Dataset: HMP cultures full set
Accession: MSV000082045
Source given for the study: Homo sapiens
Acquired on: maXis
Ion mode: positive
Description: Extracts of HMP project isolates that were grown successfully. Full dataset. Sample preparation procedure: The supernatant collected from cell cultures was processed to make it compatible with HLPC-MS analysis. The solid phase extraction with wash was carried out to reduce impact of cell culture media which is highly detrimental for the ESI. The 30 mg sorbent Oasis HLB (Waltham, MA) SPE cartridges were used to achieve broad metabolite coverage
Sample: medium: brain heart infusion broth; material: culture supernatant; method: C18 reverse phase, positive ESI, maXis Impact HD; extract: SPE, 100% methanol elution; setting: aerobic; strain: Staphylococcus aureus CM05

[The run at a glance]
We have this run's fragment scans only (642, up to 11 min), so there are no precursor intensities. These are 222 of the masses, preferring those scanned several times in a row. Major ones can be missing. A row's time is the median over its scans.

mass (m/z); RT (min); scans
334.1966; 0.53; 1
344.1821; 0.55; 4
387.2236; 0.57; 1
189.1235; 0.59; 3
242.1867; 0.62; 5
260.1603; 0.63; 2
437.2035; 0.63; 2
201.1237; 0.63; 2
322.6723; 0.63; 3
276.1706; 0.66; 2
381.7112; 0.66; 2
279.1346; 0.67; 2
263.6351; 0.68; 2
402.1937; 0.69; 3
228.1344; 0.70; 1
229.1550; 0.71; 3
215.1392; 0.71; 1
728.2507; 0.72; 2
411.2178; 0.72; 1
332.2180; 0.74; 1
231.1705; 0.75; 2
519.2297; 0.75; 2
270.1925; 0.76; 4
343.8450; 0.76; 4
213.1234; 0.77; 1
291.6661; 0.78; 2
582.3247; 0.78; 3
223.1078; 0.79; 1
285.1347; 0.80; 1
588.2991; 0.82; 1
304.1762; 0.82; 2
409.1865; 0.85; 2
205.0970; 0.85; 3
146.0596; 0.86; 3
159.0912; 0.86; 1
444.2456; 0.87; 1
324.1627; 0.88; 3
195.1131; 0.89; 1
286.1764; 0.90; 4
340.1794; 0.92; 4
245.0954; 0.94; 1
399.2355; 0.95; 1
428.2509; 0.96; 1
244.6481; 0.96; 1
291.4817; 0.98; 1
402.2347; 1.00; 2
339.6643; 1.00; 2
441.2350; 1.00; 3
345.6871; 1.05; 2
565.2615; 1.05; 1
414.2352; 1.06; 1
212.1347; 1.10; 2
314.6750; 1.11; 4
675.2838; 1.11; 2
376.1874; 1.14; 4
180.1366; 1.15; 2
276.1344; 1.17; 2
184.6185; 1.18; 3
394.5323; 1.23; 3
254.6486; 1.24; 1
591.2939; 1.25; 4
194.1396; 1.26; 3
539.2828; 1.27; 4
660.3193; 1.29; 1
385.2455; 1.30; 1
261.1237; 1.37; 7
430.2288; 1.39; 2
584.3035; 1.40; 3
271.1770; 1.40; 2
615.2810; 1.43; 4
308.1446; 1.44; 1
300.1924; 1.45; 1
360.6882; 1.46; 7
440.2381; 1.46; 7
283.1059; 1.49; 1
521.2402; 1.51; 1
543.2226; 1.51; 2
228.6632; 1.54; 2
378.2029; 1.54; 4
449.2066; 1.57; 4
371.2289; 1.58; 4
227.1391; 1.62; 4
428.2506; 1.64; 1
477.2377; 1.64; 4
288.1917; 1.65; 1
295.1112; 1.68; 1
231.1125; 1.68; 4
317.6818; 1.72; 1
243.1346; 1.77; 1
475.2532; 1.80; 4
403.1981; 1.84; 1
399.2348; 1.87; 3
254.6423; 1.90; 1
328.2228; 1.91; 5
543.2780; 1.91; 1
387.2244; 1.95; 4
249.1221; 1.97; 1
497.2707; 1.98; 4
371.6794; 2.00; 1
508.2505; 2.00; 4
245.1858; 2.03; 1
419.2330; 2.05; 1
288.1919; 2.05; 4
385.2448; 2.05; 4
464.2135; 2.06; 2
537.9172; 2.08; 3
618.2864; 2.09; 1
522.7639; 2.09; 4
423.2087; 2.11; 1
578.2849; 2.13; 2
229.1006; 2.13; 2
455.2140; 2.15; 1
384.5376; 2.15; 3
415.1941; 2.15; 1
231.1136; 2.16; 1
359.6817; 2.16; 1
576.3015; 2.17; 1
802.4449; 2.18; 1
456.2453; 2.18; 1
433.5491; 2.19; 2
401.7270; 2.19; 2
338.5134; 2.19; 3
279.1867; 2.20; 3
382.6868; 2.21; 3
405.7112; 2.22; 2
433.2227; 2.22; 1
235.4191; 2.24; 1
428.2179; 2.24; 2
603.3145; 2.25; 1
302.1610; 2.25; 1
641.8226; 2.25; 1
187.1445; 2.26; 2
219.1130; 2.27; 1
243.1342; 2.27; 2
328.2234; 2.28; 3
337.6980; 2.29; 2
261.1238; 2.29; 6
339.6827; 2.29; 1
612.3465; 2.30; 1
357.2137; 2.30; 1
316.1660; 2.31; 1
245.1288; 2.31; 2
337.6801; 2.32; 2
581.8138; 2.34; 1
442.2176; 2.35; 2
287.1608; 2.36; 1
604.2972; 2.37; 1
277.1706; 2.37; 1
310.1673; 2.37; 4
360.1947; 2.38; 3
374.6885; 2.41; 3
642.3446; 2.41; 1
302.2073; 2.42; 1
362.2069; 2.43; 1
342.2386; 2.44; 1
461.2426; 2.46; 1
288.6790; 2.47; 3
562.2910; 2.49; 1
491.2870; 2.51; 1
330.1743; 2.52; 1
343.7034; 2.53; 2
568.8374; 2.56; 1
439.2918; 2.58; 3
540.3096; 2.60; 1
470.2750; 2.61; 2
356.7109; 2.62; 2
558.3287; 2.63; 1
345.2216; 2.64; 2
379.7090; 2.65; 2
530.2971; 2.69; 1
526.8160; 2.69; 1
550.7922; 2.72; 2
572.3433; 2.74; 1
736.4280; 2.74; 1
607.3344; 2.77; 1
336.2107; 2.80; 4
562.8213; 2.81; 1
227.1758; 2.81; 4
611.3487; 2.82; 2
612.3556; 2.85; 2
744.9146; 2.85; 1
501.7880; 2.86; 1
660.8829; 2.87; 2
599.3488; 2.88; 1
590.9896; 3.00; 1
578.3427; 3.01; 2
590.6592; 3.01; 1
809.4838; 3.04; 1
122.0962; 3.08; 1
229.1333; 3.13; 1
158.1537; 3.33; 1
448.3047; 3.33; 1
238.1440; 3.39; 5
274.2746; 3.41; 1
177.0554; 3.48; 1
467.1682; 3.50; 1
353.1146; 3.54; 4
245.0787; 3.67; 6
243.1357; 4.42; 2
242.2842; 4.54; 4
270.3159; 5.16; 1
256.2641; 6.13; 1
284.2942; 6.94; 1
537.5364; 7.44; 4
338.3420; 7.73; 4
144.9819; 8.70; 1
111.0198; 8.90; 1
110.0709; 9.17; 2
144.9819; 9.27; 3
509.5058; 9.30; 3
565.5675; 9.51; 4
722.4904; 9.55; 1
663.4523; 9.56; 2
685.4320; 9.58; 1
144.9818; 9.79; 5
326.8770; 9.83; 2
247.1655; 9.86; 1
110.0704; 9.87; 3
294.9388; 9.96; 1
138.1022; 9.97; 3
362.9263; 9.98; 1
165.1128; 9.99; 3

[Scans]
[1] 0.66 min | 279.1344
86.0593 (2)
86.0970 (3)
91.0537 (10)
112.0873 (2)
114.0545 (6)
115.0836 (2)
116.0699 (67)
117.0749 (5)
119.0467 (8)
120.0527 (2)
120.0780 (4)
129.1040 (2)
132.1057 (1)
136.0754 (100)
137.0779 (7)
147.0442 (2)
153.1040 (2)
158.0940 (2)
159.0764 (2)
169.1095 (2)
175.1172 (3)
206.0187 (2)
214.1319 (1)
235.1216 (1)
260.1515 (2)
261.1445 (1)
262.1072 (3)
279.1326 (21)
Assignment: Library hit: tyrosyl-proline; C14H18N2O4; [M+H]+; NC(Cc1ccc(O)cc1)C(=O)N1CCCC1C(=O)O. Isomers are not excluded. Belongs to Organic acids and derivatives > Carboxylic acids and derivatives.
Peak formulas, by exact mass: 86.0970 = C5H12N+; 91.0537 = C7H7+ benzyl/tropylium; 114.0545 = C5H8NO2+; 116.0699 = C5H10NO2+; 136.0754 = C8H10NO+ tyrosine immonium; 147.0442 = C9H7O2+; 262.1072 = C14H16NO4+; 279.1326 = C14H19N2O4+ (precursor)

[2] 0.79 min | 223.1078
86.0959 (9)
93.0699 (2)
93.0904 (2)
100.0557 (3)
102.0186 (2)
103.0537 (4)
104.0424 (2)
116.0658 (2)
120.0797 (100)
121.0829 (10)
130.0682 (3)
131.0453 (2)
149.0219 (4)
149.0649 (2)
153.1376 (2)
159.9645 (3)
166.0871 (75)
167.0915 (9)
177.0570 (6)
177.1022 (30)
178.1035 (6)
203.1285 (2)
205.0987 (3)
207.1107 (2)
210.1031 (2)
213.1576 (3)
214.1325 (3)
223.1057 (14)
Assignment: C11H14N2O3, seen as [M+H]+. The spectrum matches Glycyl-L-phenylalanine, NCC(=O)NC(Cc1ccccc1)C(=O)O (MSI level 2). No standard was run, so an isomer is possible. Class: Organic acids and derivatives / Carboxylic acids and derivatives.
Peak formulas, by exact mass: 93.0699 = C7H9+; 103.0537 = C8H7+; 120.0797 = C8H10N+ phenylalanine immonium; 131.0453 = C4H7N2O3+; 177.1022 = C10H13N2O+; 223.1057 = C11H15N2O3+ (precursor)

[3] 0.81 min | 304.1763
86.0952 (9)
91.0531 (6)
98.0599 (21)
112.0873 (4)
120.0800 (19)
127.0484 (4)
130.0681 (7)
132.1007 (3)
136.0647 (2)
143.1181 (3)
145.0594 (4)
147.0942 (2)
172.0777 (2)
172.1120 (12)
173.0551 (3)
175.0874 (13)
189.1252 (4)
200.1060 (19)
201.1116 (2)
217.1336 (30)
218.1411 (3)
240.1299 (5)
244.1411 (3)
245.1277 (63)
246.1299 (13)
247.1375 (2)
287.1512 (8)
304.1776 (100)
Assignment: Likely N=C(N)NCCCC1NC(=O)C(Cc2ccccc2)NC1=O or a close isomer (C15H21N5O2, [M+H]+). Estimated probability 0.73. Class: Carboxylic acids and derivatives.
Peak formulas, by exact mass: 86.0952 = C5H12N+; 91.0531 = C7H7+; 98.0599 = C5H8NO+; 112.0873 = C5H10N3+; 120.0800 = C8H10N+; 132.1007 = C6H14NO2+; 143.1181 = C7H15N2O+; 172.1120 = C12H14N+; 175.0874 = C10H11N2O+; 200.1060 = C13H14NO+; 217.1336 = C13H17N2O+; 245.1277 = C14H17N2O2+; 287.1512 = C15H19N4O2+; 304.1776 = C15H22N5O2+ (precursor)

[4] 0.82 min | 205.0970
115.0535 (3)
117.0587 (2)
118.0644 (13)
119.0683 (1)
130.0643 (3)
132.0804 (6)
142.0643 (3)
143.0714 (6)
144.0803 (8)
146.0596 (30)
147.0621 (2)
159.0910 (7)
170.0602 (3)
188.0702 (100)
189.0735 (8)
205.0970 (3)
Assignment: Level 2: Tryptophan | C11H12N2O2 | [M+H]+ | NC(Cc1c[nH]c2ccccc12)C(=O)O The spectrum does not separate it from O=C(O)CNCc1c[nH]c2ccccc12. Compound class: Indoles and derivatives.
Peak formulas, by exact mass: 115.0535 = C9H7+; 118.0644 = C8H8N+; 130.0643 = C9H8N+; 132.0804 = C9H10N+; 142.0643 = C10H8N+; 144.0803 = C10H10N+; 146.0596 = C9H8NO+; 159.0910 = C10H11N2+; 170.0602 = C11H8NO+; 188.0702 = C11H10NO2+; 205.0970 = C11H13N2O2+ (precursor)

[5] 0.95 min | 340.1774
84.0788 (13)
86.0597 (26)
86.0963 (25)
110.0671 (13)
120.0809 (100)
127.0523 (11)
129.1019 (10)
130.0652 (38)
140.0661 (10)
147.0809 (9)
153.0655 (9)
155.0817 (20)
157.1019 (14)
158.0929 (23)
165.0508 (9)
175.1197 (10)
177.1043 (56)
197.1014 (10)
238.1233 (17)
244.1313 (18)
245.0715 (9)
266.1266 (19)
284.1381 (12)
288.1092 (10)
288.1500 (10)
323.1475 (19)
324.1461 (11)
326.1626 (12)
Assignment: Tentatively Alogliptin, Cn1c(=O)cc(N2CCCC(N)C2)n(Cc2ccccc2C#N)c1=O (C18H21N5O2, [M+H]+). This scan alone may not settle the call. Estimated probability 0.53.
Candidates for C18H21N5O2 [M+H]+, with the chance of each: Alogliptin, Cn1c(=O)cc(N2CCCC(N)C2)n(Cc2ccccc2C#N)c1=O: 0.53; something else: 0.47
Peak formulas, by exact mass: 86.0597 = C4H8NO+; 86.0963 = C5H12N+; 120.0809 = C8H10N+; 129.1019 = C6H13N2O+; 130.0652 = C9H8N+; 147.0809 = C10H11O+; 153.0655 = C7H9N2O2+; 155.0817 = C7H11N2O2+; 157.1019 = C12H13+; 158.0929 = C6H12N3O2+; 175.1197 = C6H15N4O2+; 197.1014 = C8H13N4O2+; 238.1233 = C16H16NO+; 266.1266 = C16H16N3O+; 284.1381 = C16H18N3O2+; 323.1475 = C18H19N4O2+; 324.1461 = C17H18N5O2+; 326.1626 = C17H20N5O2+

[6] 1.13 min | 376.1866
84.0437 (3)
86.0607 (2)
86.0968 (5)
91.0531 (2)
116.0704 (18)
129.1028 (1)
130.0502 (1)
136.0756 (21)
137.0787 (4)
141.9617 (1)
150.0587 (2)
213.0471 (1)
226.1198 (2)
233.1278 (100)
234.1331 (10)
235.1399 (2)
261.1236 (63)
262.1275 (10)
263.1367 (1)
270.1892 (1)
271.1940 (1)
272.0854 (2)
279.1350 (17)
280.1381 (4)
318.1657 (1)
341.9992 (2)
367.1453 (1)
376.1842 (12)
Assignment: Likely Pro-Tyr-Pro, O=C(NC(Cc1ccc(O)cc1)C(=O)N1CCCC1C(=O)O)C1CCCN1 or a close isomer (C19H25N3O5, [M+H]+). Estimated probability 0.73.
Peak formulas, by exact mass: 86.0968 = C5H12N+; 116.0704 = C5H10NO2+; 136.0756 = C8H10NO+; 233.1278 = C13H17N2O2+; 261.1236 = C14H17N2O3+; 279.1350 = C14H19N2O4+; 376.1842 = C19H26N3O5+ (precursor)

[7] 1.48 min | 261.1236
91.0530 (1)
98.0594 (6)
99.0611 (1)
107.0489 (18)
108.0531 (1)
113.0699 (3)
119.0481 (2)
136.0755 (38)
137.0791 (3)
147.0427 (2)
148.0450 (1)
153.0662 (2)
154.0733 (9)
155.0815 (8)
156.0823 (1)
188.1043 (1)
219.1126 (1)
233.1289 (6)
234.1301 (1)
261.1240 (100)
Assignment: C14H16N2O3, [M+H]+: cyclo(tyrosyl-prolyl) or an isomer (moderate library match). O=C1C(Cc2ccc(O)cc2)N=C(O)C2CCCN12. Class: Organic acids and derivatives > Carboxylic acids and derivatives.
Peak formulas, by exact mass: 91.0530 = C7H7+; 98.0594 = C5H8NO+; 107.0489 = C7H7O+; 113.0699 = C5H9N2O+; 119.0481 = C8H7O+; 136.0755 = C8H10NO+; 147.0427 = C9H7O2+; 153.0662 = C7H9N2O2+; 154.0733 = C7H10N2O2+•; 155.0815 = C7H11N2O2+; 233.1289 = C13H17N2O2+; 261.1240 = C14H17N2O3+ (precursor)

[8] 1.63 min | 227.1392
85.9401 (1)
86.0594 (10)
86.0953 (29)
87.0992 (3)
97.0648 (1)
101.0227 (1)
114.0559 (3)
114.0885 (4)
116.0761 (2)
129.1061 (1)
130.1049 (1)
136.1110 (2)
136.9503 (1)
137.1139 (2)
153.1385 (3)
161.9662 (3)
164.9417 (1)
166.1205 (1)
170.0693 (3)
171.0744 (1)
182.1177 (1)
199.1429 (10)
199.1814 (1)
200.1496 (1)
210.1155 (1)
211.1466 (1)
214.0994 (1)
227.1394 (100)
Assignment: Level 3: C11H18N2O3 | [M+H]+ | cyclo(L-Leu-L-4-Hyp) or isomer | CC(C)CC1NC(=O)C2CC(O)CN2C1=O. Belongs to Carboxylic acids and derivatives.
Peak formulas, by exact mass: 86.0594 = C4H8NO+; 86.0953 = C5H12N+; 114.0559 = C5H8NO2+; 136.1110 = C9H14N+; 153.1385 = C9H17N2+; 199.1429 = C10H19N2O2+; 227.1394 = C11H19N2O3+ (precursor)

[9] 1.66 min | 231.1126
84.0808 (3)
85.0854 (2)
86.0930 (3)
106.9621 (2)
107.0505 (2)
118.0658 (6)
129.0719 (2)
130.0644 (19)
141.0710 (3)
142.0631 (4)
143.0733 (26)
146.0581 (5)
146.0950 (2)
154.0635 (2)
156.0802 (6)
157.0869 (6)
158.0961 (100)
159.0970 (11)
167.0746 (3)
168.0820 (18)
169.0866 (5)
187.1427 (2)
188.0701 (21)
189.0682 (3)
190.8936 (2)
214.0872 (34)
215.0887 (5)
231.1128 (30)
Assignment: [M+H]+ of C13H14N2O2. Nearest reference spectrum Tetrahydroharman-3-carboxylic acid, CC1NC(C(=O)O)Cc2c1[nH]c1ccccc21; the fit is partial, so an isomer is as likely. Class: Alkaloids and derivatives > Harmala alkaloids.
Peak formulas, by exact mass: 118.0658 = C8H8N+; 130.0644 = C9H8N+; 143.0733 = C10H9N+•; 146.0950 = C10H12N+; 154.0635 = C11H8N+; 156.0802 = C11H10N+; 158.0961 = C11H12N+; 188.0701 = C11H10NO2+; 214.0872 = C13H12NO2+; 231.1128 = C13H15N2O2+ (precursor)

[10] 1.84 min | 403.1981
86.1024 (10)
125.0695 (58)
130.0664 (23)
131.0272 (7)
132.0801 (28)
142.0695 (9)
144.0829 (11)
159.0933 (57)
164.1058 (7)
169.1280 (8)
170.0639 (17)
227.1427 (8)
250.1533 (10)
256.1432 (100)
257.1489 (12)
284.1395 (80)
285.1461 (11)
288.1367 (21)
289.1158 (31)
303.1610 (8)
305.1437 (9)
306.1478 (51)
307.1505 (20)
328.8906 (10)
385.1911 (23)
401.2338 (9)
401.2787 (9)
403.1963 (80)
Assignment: [M+H]+ of C20H26N4O5; a weak lead is CC(O)C(NC(=O)C(Cc1c[nH]c2ccccc12)NC(=O)C1CCCN1)C(=O)O or something close to it. Estimated probability 0.63. Class: Carboxylic acids and derivatives.
Peak formulas, by exact mass: 125.0695 = C6H9N2O+; 132.0801 = C9H10N+; 164.1058 = C10H14NO+; 227.1427 = C16H19O+; 250.1533 = C13H20N3O2+; 256.1432 = C15H18N3O+; 284.1395 = C16H18N3O2+; 289.1158 = C15H17N2O4+; 303.1610 = C19H19N4+; 306.1478 = C18H18N4O+•; 403.1963 = C20H27N4O5+ (precursor)

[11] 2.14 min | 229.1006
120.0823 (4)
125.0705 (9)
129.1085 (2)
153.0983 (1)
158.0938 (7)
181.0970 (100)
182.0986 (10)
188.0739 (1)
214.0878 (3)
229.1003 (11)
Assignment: [M+H]+ of C10H16N2O2S; a weak lead is cyclo(methionylpropyl), CSCCC1NC(=O)C2CCCN2C1=O or something close to it. Estimated probability 0.64. Class: Carboxylic acids and derivatives.
Peak formulas, by exact mass: 125.0705 = C6H9N2O+; 181.0970 = C9H13N2O2+; 229.1003 = C10H17N2O2S+ (precursor)

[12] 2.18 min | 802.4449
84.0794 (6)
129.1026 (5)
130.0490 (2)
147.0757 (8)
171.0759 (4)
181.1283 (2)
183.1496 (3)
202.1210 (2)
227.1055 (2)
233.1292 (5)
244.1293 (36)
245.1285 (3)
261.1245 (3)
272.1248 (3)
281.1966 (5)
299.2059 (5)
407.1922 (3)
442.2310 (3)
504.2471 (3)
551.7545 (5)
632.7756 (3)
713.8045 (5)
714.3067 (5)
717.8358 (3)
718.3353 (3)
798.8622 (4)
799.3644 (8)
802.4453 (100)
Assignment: [M+H]+ of C38H59N9O10; a weak lead is CC(NC(=O)C(N)CCCCN)C(=O)NC(C(=O)N1CCCC1C(=O)NC(Cc1ccc(O)cc1)C(=O)N1CCCC1C(=O)NC(CCC(N)=O)C(=O)O)C(C)C or something close to it. Estimated probability 0.52.
Peak formulas, by exact mass: 84.0794 = C5H10N+; 129.1026 = C6H13N2O+; 130.0490 = C5H8NO3+; 147.0757 = C5H11N2O3+; 171.0759 = C7H11N2O3+; 181.1283 = C5H17N4O3+; 183.1496 = C10H19N2O+; 202.1210 = C13H16NO+; 227.1055 = C15H15O2+; 233.1292 = C13H17N2O2+; 245.1285 = C14H17N2O2+; 299.2059 = C14H27N4O3+; 802.4453 = C38H60N9O10+ (precursor)

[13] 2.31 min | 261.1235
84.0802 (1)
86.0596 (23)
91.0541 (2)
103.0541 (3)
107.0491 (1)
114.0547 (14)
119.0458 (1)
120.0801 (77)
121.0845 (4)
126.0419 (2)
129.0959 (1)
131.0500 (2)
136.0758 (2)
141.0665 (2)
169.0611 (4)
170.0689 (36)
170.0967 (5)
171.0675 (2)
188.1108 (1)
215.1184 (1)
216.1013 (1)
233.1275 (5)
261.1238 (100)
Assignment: Level 3: C14H16N2O3 | [M+H]+ | cyclo(Phe-4-Hyp) or isomer | O=C1NC(Cc2ccccc2)C(=O)N2CC(O)CC12. (Carboxylic acids and derivatives).
Peak formulas, by exact mass: 103.0541 = C8H7+; 114.0547 = C5H8NO2+; 120.0801 = C8H10N+; 170.0689 = C7H10N2O3+•; 215.1184 = C13H15N2O+; 233.1275 = C13H17N2O2+; 261.1238 = C14H17N2O3+ (precursor)

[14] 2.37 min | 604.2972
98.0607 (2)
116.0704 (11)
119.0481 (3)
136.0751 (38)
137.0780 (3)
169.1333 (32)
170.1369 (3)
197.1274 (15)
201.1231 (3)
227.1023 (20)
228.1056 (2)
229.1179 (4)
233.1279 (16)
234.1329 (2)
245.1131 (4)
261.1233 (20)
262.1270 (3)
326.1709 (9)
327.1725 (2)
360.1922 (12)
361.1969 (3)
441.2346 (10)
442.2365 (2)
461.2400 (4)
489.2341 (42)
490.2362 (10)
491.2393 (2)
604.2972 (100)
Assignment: Likely beta-casochemotide-1, CC(C)C(NC(=O)C1CCCN1C(=O)C(N)Cc1ccc(O)cc1)C(=O)NC(CCC(=O)O)C(=O)N1CCCC1C(=O)O or a close isomer (C29H41N5O9, [M+H]+). Estimated probability 0.78. Class: Polypeptides.
Peak formulas, by exact mass: 98.0607 = C5H8NO+; 116.0704 = C5H10NO2+; 119.0481 = C8H7O+; 136.0751 = C8H10NO+; 169.1333 = C9H17N2O+; 197.1274 = C10H17N2O2+; 201.1231 = C9H17N2O3+; 227.1023 = C10H15N2O4+; 229.1179 = C10H17N2O4+; 233.1279 = C13H17N2O2+; 245.1131 = C10H17N2O5+; 261.1233 = C14H17N2O3+; 326.1709 = C15H24N3O5+; 489.2341 = C24H33N4O7+; 604.2972 = C29H42N5O9+ (precursor)

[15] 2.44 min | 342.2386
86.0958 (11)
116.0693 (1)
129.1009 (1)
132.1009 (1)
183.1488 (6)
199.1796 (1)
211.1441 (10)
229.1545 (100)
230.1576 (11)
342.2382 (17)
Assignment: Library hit: diprotin A; C17H31N3O4; [M+H]+; CCC(C)C(N)C(=O)N1CCCC1C(=O)NC(C(=O)O)C(C)CC. A positional isomer or stereoisomer could give the same spectrum. Belongs to Carboxylic acids and derivatives.
Peak formulas, by exact mass: 86.0958 = C5H12N+; 132.1009 = C6H14NO2+; 183.1488 = C10H19N2O+; 211.1441 = C11H19N2O2+; 229.1545 = C11H21N2O3+; 342.2382 = C17H32N3O4+ (precursor)

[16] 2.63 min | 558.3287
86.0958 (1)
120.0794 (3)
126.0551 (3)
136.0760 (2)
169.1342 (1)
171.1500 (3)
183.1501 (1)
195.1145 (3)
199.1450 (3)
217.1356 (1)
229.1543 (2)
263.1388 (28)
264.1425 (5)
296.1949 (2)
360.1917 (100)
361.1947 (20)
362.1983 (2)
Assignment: Likely CC(C)C(N)C(=O)NC(C(=O)N1CCCC1C(=O)N1CCCC1C(=O)NC(Cc1ccccc1)C(=O)O)C(C)C or a close isomer (C29H43N5O6, [M+H]+). Estimated probability 0.78. Class: Polypeptides.
Peak formulas, by exact mass: 263.1388 = C14H19N2O3+; 360.1917 = C19H26N3O4+

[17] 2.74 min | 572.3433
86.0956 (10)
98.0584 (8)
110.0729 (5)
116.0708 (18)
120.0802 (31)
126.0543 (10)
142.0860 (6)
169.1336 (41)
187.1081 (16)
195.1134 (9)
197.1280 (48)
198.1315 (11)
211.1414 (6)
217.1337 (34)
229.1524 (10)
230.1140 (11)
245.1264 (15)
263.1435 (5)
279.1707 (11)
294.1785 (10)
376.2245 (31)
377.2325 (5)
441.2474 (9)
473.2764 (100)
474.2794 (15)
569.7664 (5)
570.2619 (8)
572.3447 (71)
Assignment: [M+H]+ of C30H45N5O6; a weak lead is CC(C)CC(NC(=O)C(Cc1ccccc1)NC(=O)C1CCCN1C(=O)C1CCCN1C(=O)C(N)C(C)C)C(=O)O or something close to it. Estimated probability 0.54. Class: Polypeptides.
Peak formulas, by exact mass: 86.0956 = C5H12N+; 116.0708 = C5H10NO2+; 120.0802 = C8H10N+; 126.0543 = C6H8NO2+; 142.0860 = C7H12NO2+; 169.1336 = C9H17N2O+; 187.1081 = C8H15N2O3+; 195.1134 = C10H15N2O2+; 197.1280 = C10H17N2O2+; 217.1337 = C13H17N2O+; 263.1435 = C19H19O+; 279.1707 = C15H23N2O3+; 441.2474 = C24H33N4O4+; 473.2764 = C25H37N4O5+; 572.3447 = C30H46N5O6+ (precursor)

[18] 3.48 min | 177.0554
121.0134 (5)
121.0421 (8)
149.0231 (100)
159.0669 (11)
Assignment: [M+H-H2O]+ of C10H10O4, probably Monoethyl phthalate, CCOC(=O)c1ccccc1C(=O)O. This scan alone may not settle the call. Estimated probability 0.76.
Candidates for C10H10O4 [M+H-H2O]+, with the chance of each: Monoethyl phthalate, CCOC(=O)c1ccccc1C(=O)O: 0.76; something else: 0.24
Peak formulas, by exact mass: 149.0231 = C8H5O3+

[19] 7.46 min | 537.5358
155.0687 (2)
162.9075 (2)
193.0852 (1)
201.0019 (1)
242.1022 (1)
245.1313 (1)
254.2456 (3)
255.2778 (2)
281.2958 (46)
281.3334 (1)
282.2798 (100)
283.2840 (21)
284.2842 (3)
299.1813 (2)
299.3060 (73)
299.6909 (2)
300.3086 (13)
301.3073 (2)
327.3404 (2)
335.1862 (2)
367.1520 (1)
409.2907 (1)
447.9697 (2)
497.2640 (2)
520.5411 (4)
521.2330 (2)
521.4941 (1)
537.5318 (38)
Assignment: [M+H]+ of C34H68N2O2; a weak lead is N-[2-(hexadecanoylamino)ethyl]hexadecanamide, CCCCCCCCCCCCCCCC(=O)NCCNC(=O)CCCCCCCCCCCCCCC or something close to it. Estimated probability 0.67. Class: Fatty Acyls.
Peak formulas, by exact mass: 281.2958 = C18H37N2+; 282.2798 = C18H36NO+; 299.3060 = C18H39N2O+; 537.5318 = C34H69N2O2+ (precursor)

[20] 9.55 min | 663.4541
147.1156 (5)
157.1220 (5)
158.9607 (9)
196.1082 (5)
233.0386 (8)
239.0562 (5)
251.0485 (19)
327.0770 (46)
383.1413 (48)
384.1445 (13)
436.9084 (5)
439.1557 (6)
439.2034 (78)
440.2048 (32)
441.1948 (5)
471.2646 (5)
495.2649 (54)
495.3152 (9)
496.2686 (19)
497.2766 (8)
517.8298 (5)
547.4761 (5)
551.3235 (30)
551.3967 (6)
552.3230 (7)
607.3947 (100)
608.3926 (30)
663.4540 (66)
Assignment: [M+H]+ of C42H63O4P, probably Tris(2,4-di-tert-butylphenyl)phosphate, CC(C)(C)c1ccc(OP(=O)(Oc2ccc(C(C)(C)C)cc2C(C)(C)C)Oc2ccc(C(C)(C)C)cc2C(C)(C)C)c(C(C)(C)C)c1. Estimated probability 0.78. Class: Organic phosphoric acids and derivatives.
Candidates for C42H63O4P [M+H]+, with the chance of each: Tris(2,4-di-tert-butylphenyl)phosphate, CC(C)(C)c1ccc(OP(=O)(Oc2ccc(C(C)(C)C)cc2C(C)(C)C)Oc2ccc(C(C)(C)C)cc2C(C)(C)C)c(C(C)(C)C)c1: 0.78; something else: 0.22
Peak formulas, by exact mass: 147.1156 = C11H15+; 383.1413 = C22H24O4P+; 439.2034 = C26H32O4P+; 471.2646 = C28H40O4P+; 495.2649 = C30H40O4P+; 497.2766 = C30H42O4P+; 551.3235 = C34H48O4P+; 608.3926 = C38H57O4P+•; 663.4540 = C42H64O4P+ (precursor)

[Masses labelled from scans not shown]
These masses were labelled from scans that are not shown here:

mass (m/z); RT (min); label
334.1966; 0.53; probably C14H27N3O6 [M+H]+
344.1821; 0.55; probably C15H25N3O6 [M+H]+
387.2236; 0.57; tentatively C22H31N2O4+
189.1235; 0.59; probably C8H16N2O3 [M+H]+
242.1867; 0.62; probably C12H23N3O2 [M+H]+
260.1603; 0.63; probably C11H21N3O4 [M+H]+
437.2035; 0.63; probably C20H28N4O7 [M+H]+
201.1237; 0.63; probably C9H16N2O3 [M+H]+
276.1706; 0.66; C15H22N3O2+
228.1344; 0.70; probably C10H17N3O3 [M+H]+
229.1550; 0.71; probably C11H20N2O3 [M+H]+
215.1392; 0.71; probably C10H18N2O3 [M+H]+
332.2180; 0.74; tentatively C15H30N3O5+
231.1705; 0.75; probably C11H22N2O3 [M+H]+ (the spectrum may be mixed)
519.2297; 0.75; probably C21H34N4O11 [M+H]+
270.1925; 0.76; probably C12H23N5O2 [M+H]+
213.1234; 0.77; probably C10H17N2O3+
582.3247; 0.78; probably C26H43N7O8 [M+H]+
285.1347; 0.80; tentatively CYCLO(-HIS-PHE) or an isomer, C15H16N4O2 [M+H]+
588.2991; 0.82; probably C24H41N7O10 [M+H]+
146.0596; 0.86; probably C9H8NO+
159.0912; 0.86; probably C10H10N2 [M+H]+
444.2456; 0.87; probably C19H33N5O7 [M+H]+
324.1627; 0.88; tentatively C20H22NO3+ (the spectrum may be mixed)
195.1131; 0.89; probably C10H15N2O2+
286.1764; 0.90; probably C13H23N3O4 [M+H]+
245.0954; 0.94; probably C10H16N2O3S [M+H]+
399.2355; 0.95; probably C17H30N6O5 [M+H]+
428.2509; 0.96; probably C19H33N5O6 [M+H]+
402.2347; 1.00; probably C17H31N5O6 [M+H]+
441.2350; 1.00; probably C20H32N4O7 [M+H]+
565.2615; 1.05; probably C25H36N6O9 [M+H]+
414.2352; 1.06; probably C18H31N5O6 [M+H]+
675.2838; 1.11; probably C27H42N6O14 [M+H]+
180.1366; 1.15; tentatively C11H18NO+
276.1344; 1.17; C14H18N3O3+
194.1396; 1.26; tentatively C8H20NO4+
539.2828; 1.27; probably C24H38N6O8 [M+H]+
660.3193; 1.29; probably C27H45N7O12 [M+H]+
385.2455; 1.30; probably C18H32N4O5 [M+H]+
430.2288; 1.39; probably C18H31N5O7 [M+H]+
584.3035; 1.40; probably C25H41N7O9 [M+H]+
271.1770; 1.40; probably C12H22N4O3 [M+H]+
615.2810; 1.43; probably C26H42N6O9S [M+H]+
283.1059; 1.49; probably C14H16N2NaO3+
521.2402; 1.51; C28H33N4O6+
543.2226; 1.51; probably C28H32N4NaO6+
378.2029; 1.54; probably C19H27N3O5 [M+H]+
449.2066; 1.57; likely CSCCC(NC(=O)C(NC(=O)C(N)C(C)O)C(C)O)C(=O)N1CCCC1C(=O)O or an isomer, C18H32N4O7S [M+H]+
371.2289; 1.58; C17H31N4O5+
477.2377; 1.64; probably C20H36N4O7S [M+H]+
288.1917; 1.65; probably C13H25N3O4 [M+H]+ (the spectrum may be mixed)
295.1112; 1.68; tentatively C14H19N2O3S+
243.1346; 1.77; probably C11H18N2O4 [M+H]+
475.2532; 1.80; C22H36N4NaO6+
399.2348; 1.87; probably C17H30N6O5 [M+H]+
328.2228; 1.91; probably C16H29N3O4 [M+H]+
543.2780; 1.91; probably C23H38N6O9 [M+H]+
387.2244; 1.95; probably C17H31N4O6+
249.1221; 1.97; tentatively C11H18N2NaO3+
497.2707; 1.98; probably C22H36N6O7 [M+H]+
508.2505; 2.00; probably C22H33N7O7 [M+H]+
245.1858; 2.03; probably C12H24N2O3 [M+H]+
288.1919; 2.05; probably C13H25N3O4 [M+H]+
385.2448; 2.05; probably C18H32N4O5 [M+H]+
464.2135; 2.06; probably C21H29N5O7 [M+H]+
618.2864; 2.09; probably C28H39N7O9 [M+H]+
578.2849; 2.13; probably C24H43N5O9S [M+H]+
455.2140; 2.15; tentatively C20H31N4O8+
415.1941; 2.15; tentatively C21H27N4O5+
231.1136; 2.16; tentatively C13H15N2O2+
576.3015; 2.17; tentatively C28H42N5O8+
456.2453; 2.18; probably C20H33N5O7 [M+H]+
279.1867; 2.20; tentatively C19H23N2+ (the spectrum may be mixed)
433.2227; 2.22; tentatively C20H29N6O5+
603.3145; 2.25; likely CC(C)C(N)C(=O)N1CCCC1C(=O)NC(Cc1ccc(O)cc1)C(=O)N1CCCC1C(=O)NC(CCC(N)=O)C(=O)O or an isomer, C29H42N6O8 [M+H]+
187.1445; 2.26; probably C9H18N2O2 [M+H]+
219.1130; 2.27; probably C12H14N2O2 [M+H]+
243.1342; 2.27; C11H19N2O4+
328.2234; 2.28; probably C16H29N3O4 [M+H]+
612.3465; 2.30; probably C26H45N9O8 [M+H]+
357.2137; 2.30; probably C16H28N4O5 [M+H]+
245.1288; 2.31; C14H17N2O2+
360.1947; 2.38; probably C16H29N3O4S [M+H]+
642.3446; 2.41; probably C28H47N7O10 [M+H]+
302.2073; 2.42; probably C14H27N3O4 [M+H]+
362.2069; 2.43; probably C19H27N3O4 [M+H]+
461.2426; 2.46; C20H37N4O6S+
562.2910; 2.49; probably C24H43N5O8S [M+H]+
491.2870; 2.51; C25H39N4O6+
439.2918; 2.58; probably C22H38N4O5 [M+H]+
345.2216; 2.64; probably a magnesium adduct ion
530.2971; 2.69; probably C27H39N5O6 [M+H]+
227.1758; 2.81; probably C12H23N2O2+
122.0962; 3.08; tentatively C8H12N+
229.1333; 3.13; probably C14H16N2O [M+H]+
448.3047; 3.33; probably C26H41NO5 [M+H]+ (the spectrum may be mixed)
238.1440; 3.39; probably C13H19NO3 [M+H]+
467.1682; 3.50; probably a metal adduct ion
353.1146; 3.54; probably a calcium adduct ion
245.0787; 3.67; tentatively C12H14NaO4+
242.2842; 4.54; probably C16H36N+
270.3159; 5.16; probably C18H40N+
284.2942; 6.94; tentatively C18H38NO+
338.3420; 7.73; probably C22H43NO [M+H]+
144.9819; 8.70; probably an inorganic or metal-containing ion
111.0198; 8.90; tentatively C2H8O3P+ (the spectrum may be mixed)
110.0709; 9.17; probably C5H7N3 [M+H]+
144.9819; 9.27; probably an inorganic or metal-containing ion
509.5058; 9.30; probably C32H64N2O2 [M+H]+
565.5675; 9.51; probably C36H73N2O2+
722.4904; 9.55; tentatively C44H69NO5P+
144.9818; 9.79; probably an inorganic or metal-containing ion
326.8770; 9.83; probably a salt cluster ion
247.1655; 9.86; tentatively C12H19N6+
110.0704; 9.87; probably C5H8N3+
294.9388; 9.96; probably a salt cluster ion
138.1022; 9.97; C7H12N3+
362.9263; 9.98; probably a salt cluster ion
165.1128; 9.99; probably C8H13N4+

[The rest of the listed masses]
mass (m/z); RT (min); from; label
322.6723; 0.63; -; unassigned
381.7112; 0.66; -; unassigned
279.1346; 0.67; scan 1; putatively tyrosyl-proline, C14H18N2O4 [M+H]+
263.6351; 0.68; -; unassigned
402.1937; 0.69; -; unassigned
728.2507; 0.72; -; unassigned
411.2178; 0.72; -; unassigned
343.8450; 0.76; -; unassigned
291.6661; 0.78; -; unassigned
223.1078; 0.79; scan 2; putatively Glycyl-L-phenylalanine, C11H14N2O3 [M+H]+
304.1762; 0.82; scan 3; likely N=C(N)NCCCC1NC(=O)C(Cc2ccccc2)NC1=O or an isomer, C15H21N5O2 [M+H]+
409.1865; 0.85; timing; probably [2M+H]+ of the molecule that gives 205.0970 (putatively Tryptophan or an isomer)
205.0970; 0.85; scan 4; putatively Tryptophan or an isomer, C11H12N2O2 [M+H]+
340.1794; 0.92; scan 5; tentatively Alogliptin, C18H21N5O2 [M+H]+
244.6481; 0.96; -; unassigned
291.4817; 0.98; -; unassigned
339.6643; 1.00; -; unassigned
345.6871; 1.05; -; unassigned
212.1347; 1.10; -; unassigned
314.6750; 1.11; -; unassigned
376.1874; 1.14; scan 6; likely Pro-Tyr-Pro or an isomer, C19H25N3O5 [M+H]+
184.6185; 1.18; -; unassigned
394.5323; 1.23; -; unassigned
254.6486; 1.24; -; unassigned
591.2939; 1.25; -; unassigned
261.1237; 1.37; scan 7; tentatively cyclo(tyrosyl-prolyl) or an isomer, C14H16N2O3 [M+H]+
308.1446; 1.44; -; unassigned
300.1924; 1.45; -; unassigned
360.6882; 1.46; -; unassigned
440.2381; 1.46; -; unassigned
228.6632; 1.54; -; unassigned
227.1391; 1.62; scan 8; tentatively cyclo(L-Leu-L-4-Hyp) or an isomer, C11H18N2O3 [M+H]+
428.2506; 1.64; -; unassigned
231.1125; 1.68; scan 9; tentatively Tetrahydroharman-3-carboxylic acid or an isomer, C13H14N2O2 [M+H]+
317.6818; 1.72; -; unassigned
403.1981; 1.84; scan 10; tentatively CC(O)C(NC(=O)C(Cc1c[nH]c2ccccc12)NC(=O)C1CCCN1)C(=O)O or an isomer, C20H26N4O5 [M+H]+
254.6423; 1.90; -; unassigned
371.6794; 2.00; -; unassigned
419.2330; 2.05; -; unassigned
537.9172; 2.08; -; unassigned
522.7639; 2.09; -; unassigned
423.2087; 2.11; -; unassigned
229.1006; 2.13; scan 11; tentatively cyclo(methionylpropyl) or an isomer, C10H16N2O2S [M+H]+
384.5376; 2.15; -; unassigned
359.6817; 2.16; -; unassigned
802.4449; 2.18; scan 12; tentatively CC(NC(=O)C(N)CCCCN)C(=O)NC(C(=O)N1CCCC1C(=O)NC(Cc1ccc(O)cc1)C(=O)N1CCCC1C(=O)NC(CCC(N)=O)C(=O)O)C(C)C or an isomer, C38H59N9O10 [M+H]+
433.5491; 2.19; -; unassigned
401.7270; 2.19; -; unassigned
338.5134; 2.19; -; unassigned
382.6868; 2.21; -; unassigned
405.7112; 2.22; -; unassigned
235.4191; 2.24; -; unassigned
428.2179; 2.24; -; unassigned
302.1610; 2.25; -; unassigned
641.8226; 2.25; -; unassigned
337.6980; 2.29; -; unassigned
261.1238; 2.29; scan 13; tentatively cyclo(Phe-4-Hyp) or an isomer, C14H16N2O3 [M+H]+
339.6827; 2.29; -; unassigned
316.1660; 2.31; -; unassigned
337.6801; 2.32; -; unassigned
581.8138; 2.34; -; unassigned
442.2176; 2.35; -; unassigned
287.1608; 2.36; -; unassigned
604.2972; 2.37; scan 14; likely beta-casochemotide-1 or an isomer, C29H41N5O9 [M+H]+
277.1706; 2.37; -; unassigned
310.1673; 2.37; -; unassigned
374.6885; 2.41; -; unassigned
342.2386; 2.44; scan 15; putatively diprotin A or an isomer, C17H31N3O4 [M+H]+
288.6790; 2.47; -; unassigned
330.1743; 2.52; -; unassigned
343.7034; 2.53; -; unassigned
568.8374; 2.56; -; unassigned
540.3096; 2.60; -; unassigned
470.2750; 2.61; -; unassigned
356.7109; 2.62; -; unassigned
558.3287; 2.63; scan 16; likely CC(C)C(N)C(=O)NC(C(=O)N1CCCC1C(=O)N1CCCC1C(=O)NC(Cc1ccccc1)C(=O)O)C(C)C or an isomer, C29H43N5O6 [M+H]+
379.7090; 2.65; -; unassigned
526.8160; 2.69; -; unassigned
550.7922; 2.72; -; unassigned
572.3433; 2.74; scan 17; tentatively CC(C)CC(NC(=O)C(Cc1ccccc1)NC(=O)C1CCCN1C(=O)C1CCCN1C(=O)C(N)C(C)C)C(=O)O or an isomer, C30H45N5O6 [M+H]+
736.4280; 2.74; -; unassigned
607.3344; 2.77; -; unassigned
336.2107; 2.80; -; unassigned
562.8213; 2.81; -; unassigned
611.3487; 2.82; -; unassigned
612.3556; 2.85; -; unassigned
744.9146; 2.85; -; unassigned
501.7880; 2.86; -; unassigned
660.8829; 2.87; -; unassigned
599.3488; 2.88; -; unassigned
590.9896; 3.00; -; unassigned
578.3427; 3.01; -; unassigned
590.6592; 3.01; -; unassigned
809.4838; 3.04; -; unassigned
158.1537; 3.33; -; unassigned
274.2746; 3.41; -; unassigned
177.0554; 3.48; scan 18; likely Monoethyl phthalate, C10H10O4 [M+H-H2O]+, usually a lab contaminant
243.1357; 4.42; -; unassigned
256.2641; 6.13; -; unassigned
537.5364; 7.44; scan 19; tentatively N-[2-(hexadecanoylamino)ethyl]hexadecanamide or an isomer, C34H68N2O2 [M+H]+, usually a lab contaminant
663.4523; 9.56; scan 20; likely Tris(2,4-di-tert-butylphenyl)phosphate, C42H63O4P [M+H]+, usually a lab contaminant
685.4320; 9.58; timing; probably [M+Na]+ of the molecule that gives 663.4523 (likely Tris(2,4-di-tert-butylphenyl)phosphate), usually a lab contaminant

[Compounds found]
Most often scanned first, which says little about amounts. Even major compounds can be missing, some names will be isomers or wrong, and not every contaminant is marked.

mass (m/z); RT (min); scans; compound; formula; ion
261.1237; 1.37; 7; tentatively cyclo(tyrosyl-prolyl) or an isomer; C14H16N2O3; [M+H]+
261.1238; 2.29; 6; tentatively cyclo(Phe-4-Hyp) or an isomer; C14H16N2O3; [M+H]+
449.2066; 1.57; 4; likely CSCCC(NC(=O)C(NC(=O)C(N)C(C)O)C(C)O)C(=O)N1CCCC1C(=O)O or an isomer; C18H32N4O7S; [M+H]+
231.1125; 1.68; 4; tentatively Tetrahydroharman-3-carboxylic acid or an isomer; C13H14N2O2; [M+H]+
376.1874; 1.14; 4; likely Pro-Tyr-Pro or an isomer; C19H25N3O5; [M+H]+
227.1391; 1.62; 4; tentatively cyclo(L-Leu-L-4-Hyp) or an isomer; C11H18N2O3; [M+H]+
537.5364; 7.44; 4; tentatively N-[2-(hexadecanoylamino)ethyl]hexadecanamide or an isomer, usually a lab contaminant; C34H68N2O2; [M+H]+
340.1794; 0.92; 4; tentatively Alogliptin; C18H21N5O2; [M+H]+
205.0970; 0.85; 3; putatively Tryptophan or an isomer; C11H12N2O2; [M+H]+
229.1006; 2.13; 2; tentatively cyclo(methionylpropyl) or an isomer; C10H16N2O2S; [M+H]+
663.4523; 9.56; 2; likely Tris(2,4-di-tert-butylphenyl)phosphate, usually a lab contaminant; C42H63O4P; [M+H]+
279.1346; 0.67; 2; putatively tyrosyl-proline; C14H18N2O4; [M+H]+
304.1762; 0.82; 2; likely N=C(N)NCCCC1NC(=O)C(Cc2ccccc2)NC1=O or an isomer; C15H21N5O2; [M+H]+
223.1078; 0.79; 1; putatively Glycyl-L-phenylalanine; C11H14N2O3; [M+H]+
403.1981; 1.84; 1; tentatively CC(O)C(NC(=O)C(Cc1c[nH]c2ccccc12)NC(=O)C1CCCN1)C(=O)O or an isomer; C20H26N4O5; [M+H]+
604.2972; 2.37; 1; likely beta-casochemotide-1 or an isomer; C29H41N5O9; [M+H]+
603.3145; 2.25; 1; likely CC(C)C(N)C(=O)N1CCCC1C(=O)NC(Cc1ccc(O)cc1)C(=O)N1CCCC1C(=O)NC(CCC(N)=O)C(=O)O or an isomer; C29H42N6O8; [M+H]+
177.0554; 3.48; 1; likely Monoethyl phthalate, usually a lab contaminant; C10H10O4; [M+H-H2O]+
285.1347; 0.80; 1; tentatively CYCLO(-HIS-PHE) or an isomer; C15H16N4O2; [M+H]+
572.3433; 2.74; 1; tentatively CC(C)CC(NC(=O)C(Cc1ccccc1)NC(=O)C1CCCN1C(=O)C1CCCN1C(=O)C(N)C(C)C)C(=O)O or an isomer; C30H45N5O6; [M+H]+
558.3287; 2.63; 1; likely CC(C)C(N)C(=O)NC(C(=O)N1CCCC1C(=O)N1CCCC1C(=O)NC(Cc1ccccc1)C(=O)O)C(C)C or an isomer; C29H43N5O6; [M+H]+
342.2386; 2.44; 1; putatively diprotin A or an isomer; C17H31N3O4; [M+H]+
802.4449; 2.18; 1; tentatively CC(NC(=O)C(N)CCCCN)C(=O)NC(C(=O)N1CCCC1C(=O)NC(Cc1ccc(O)cc1)C(=O)N1CCCC1C(=O)NC(CCC(N)=O)C(=O)O)C(C)C or an isomer; C38H59N9O10; [M+H]+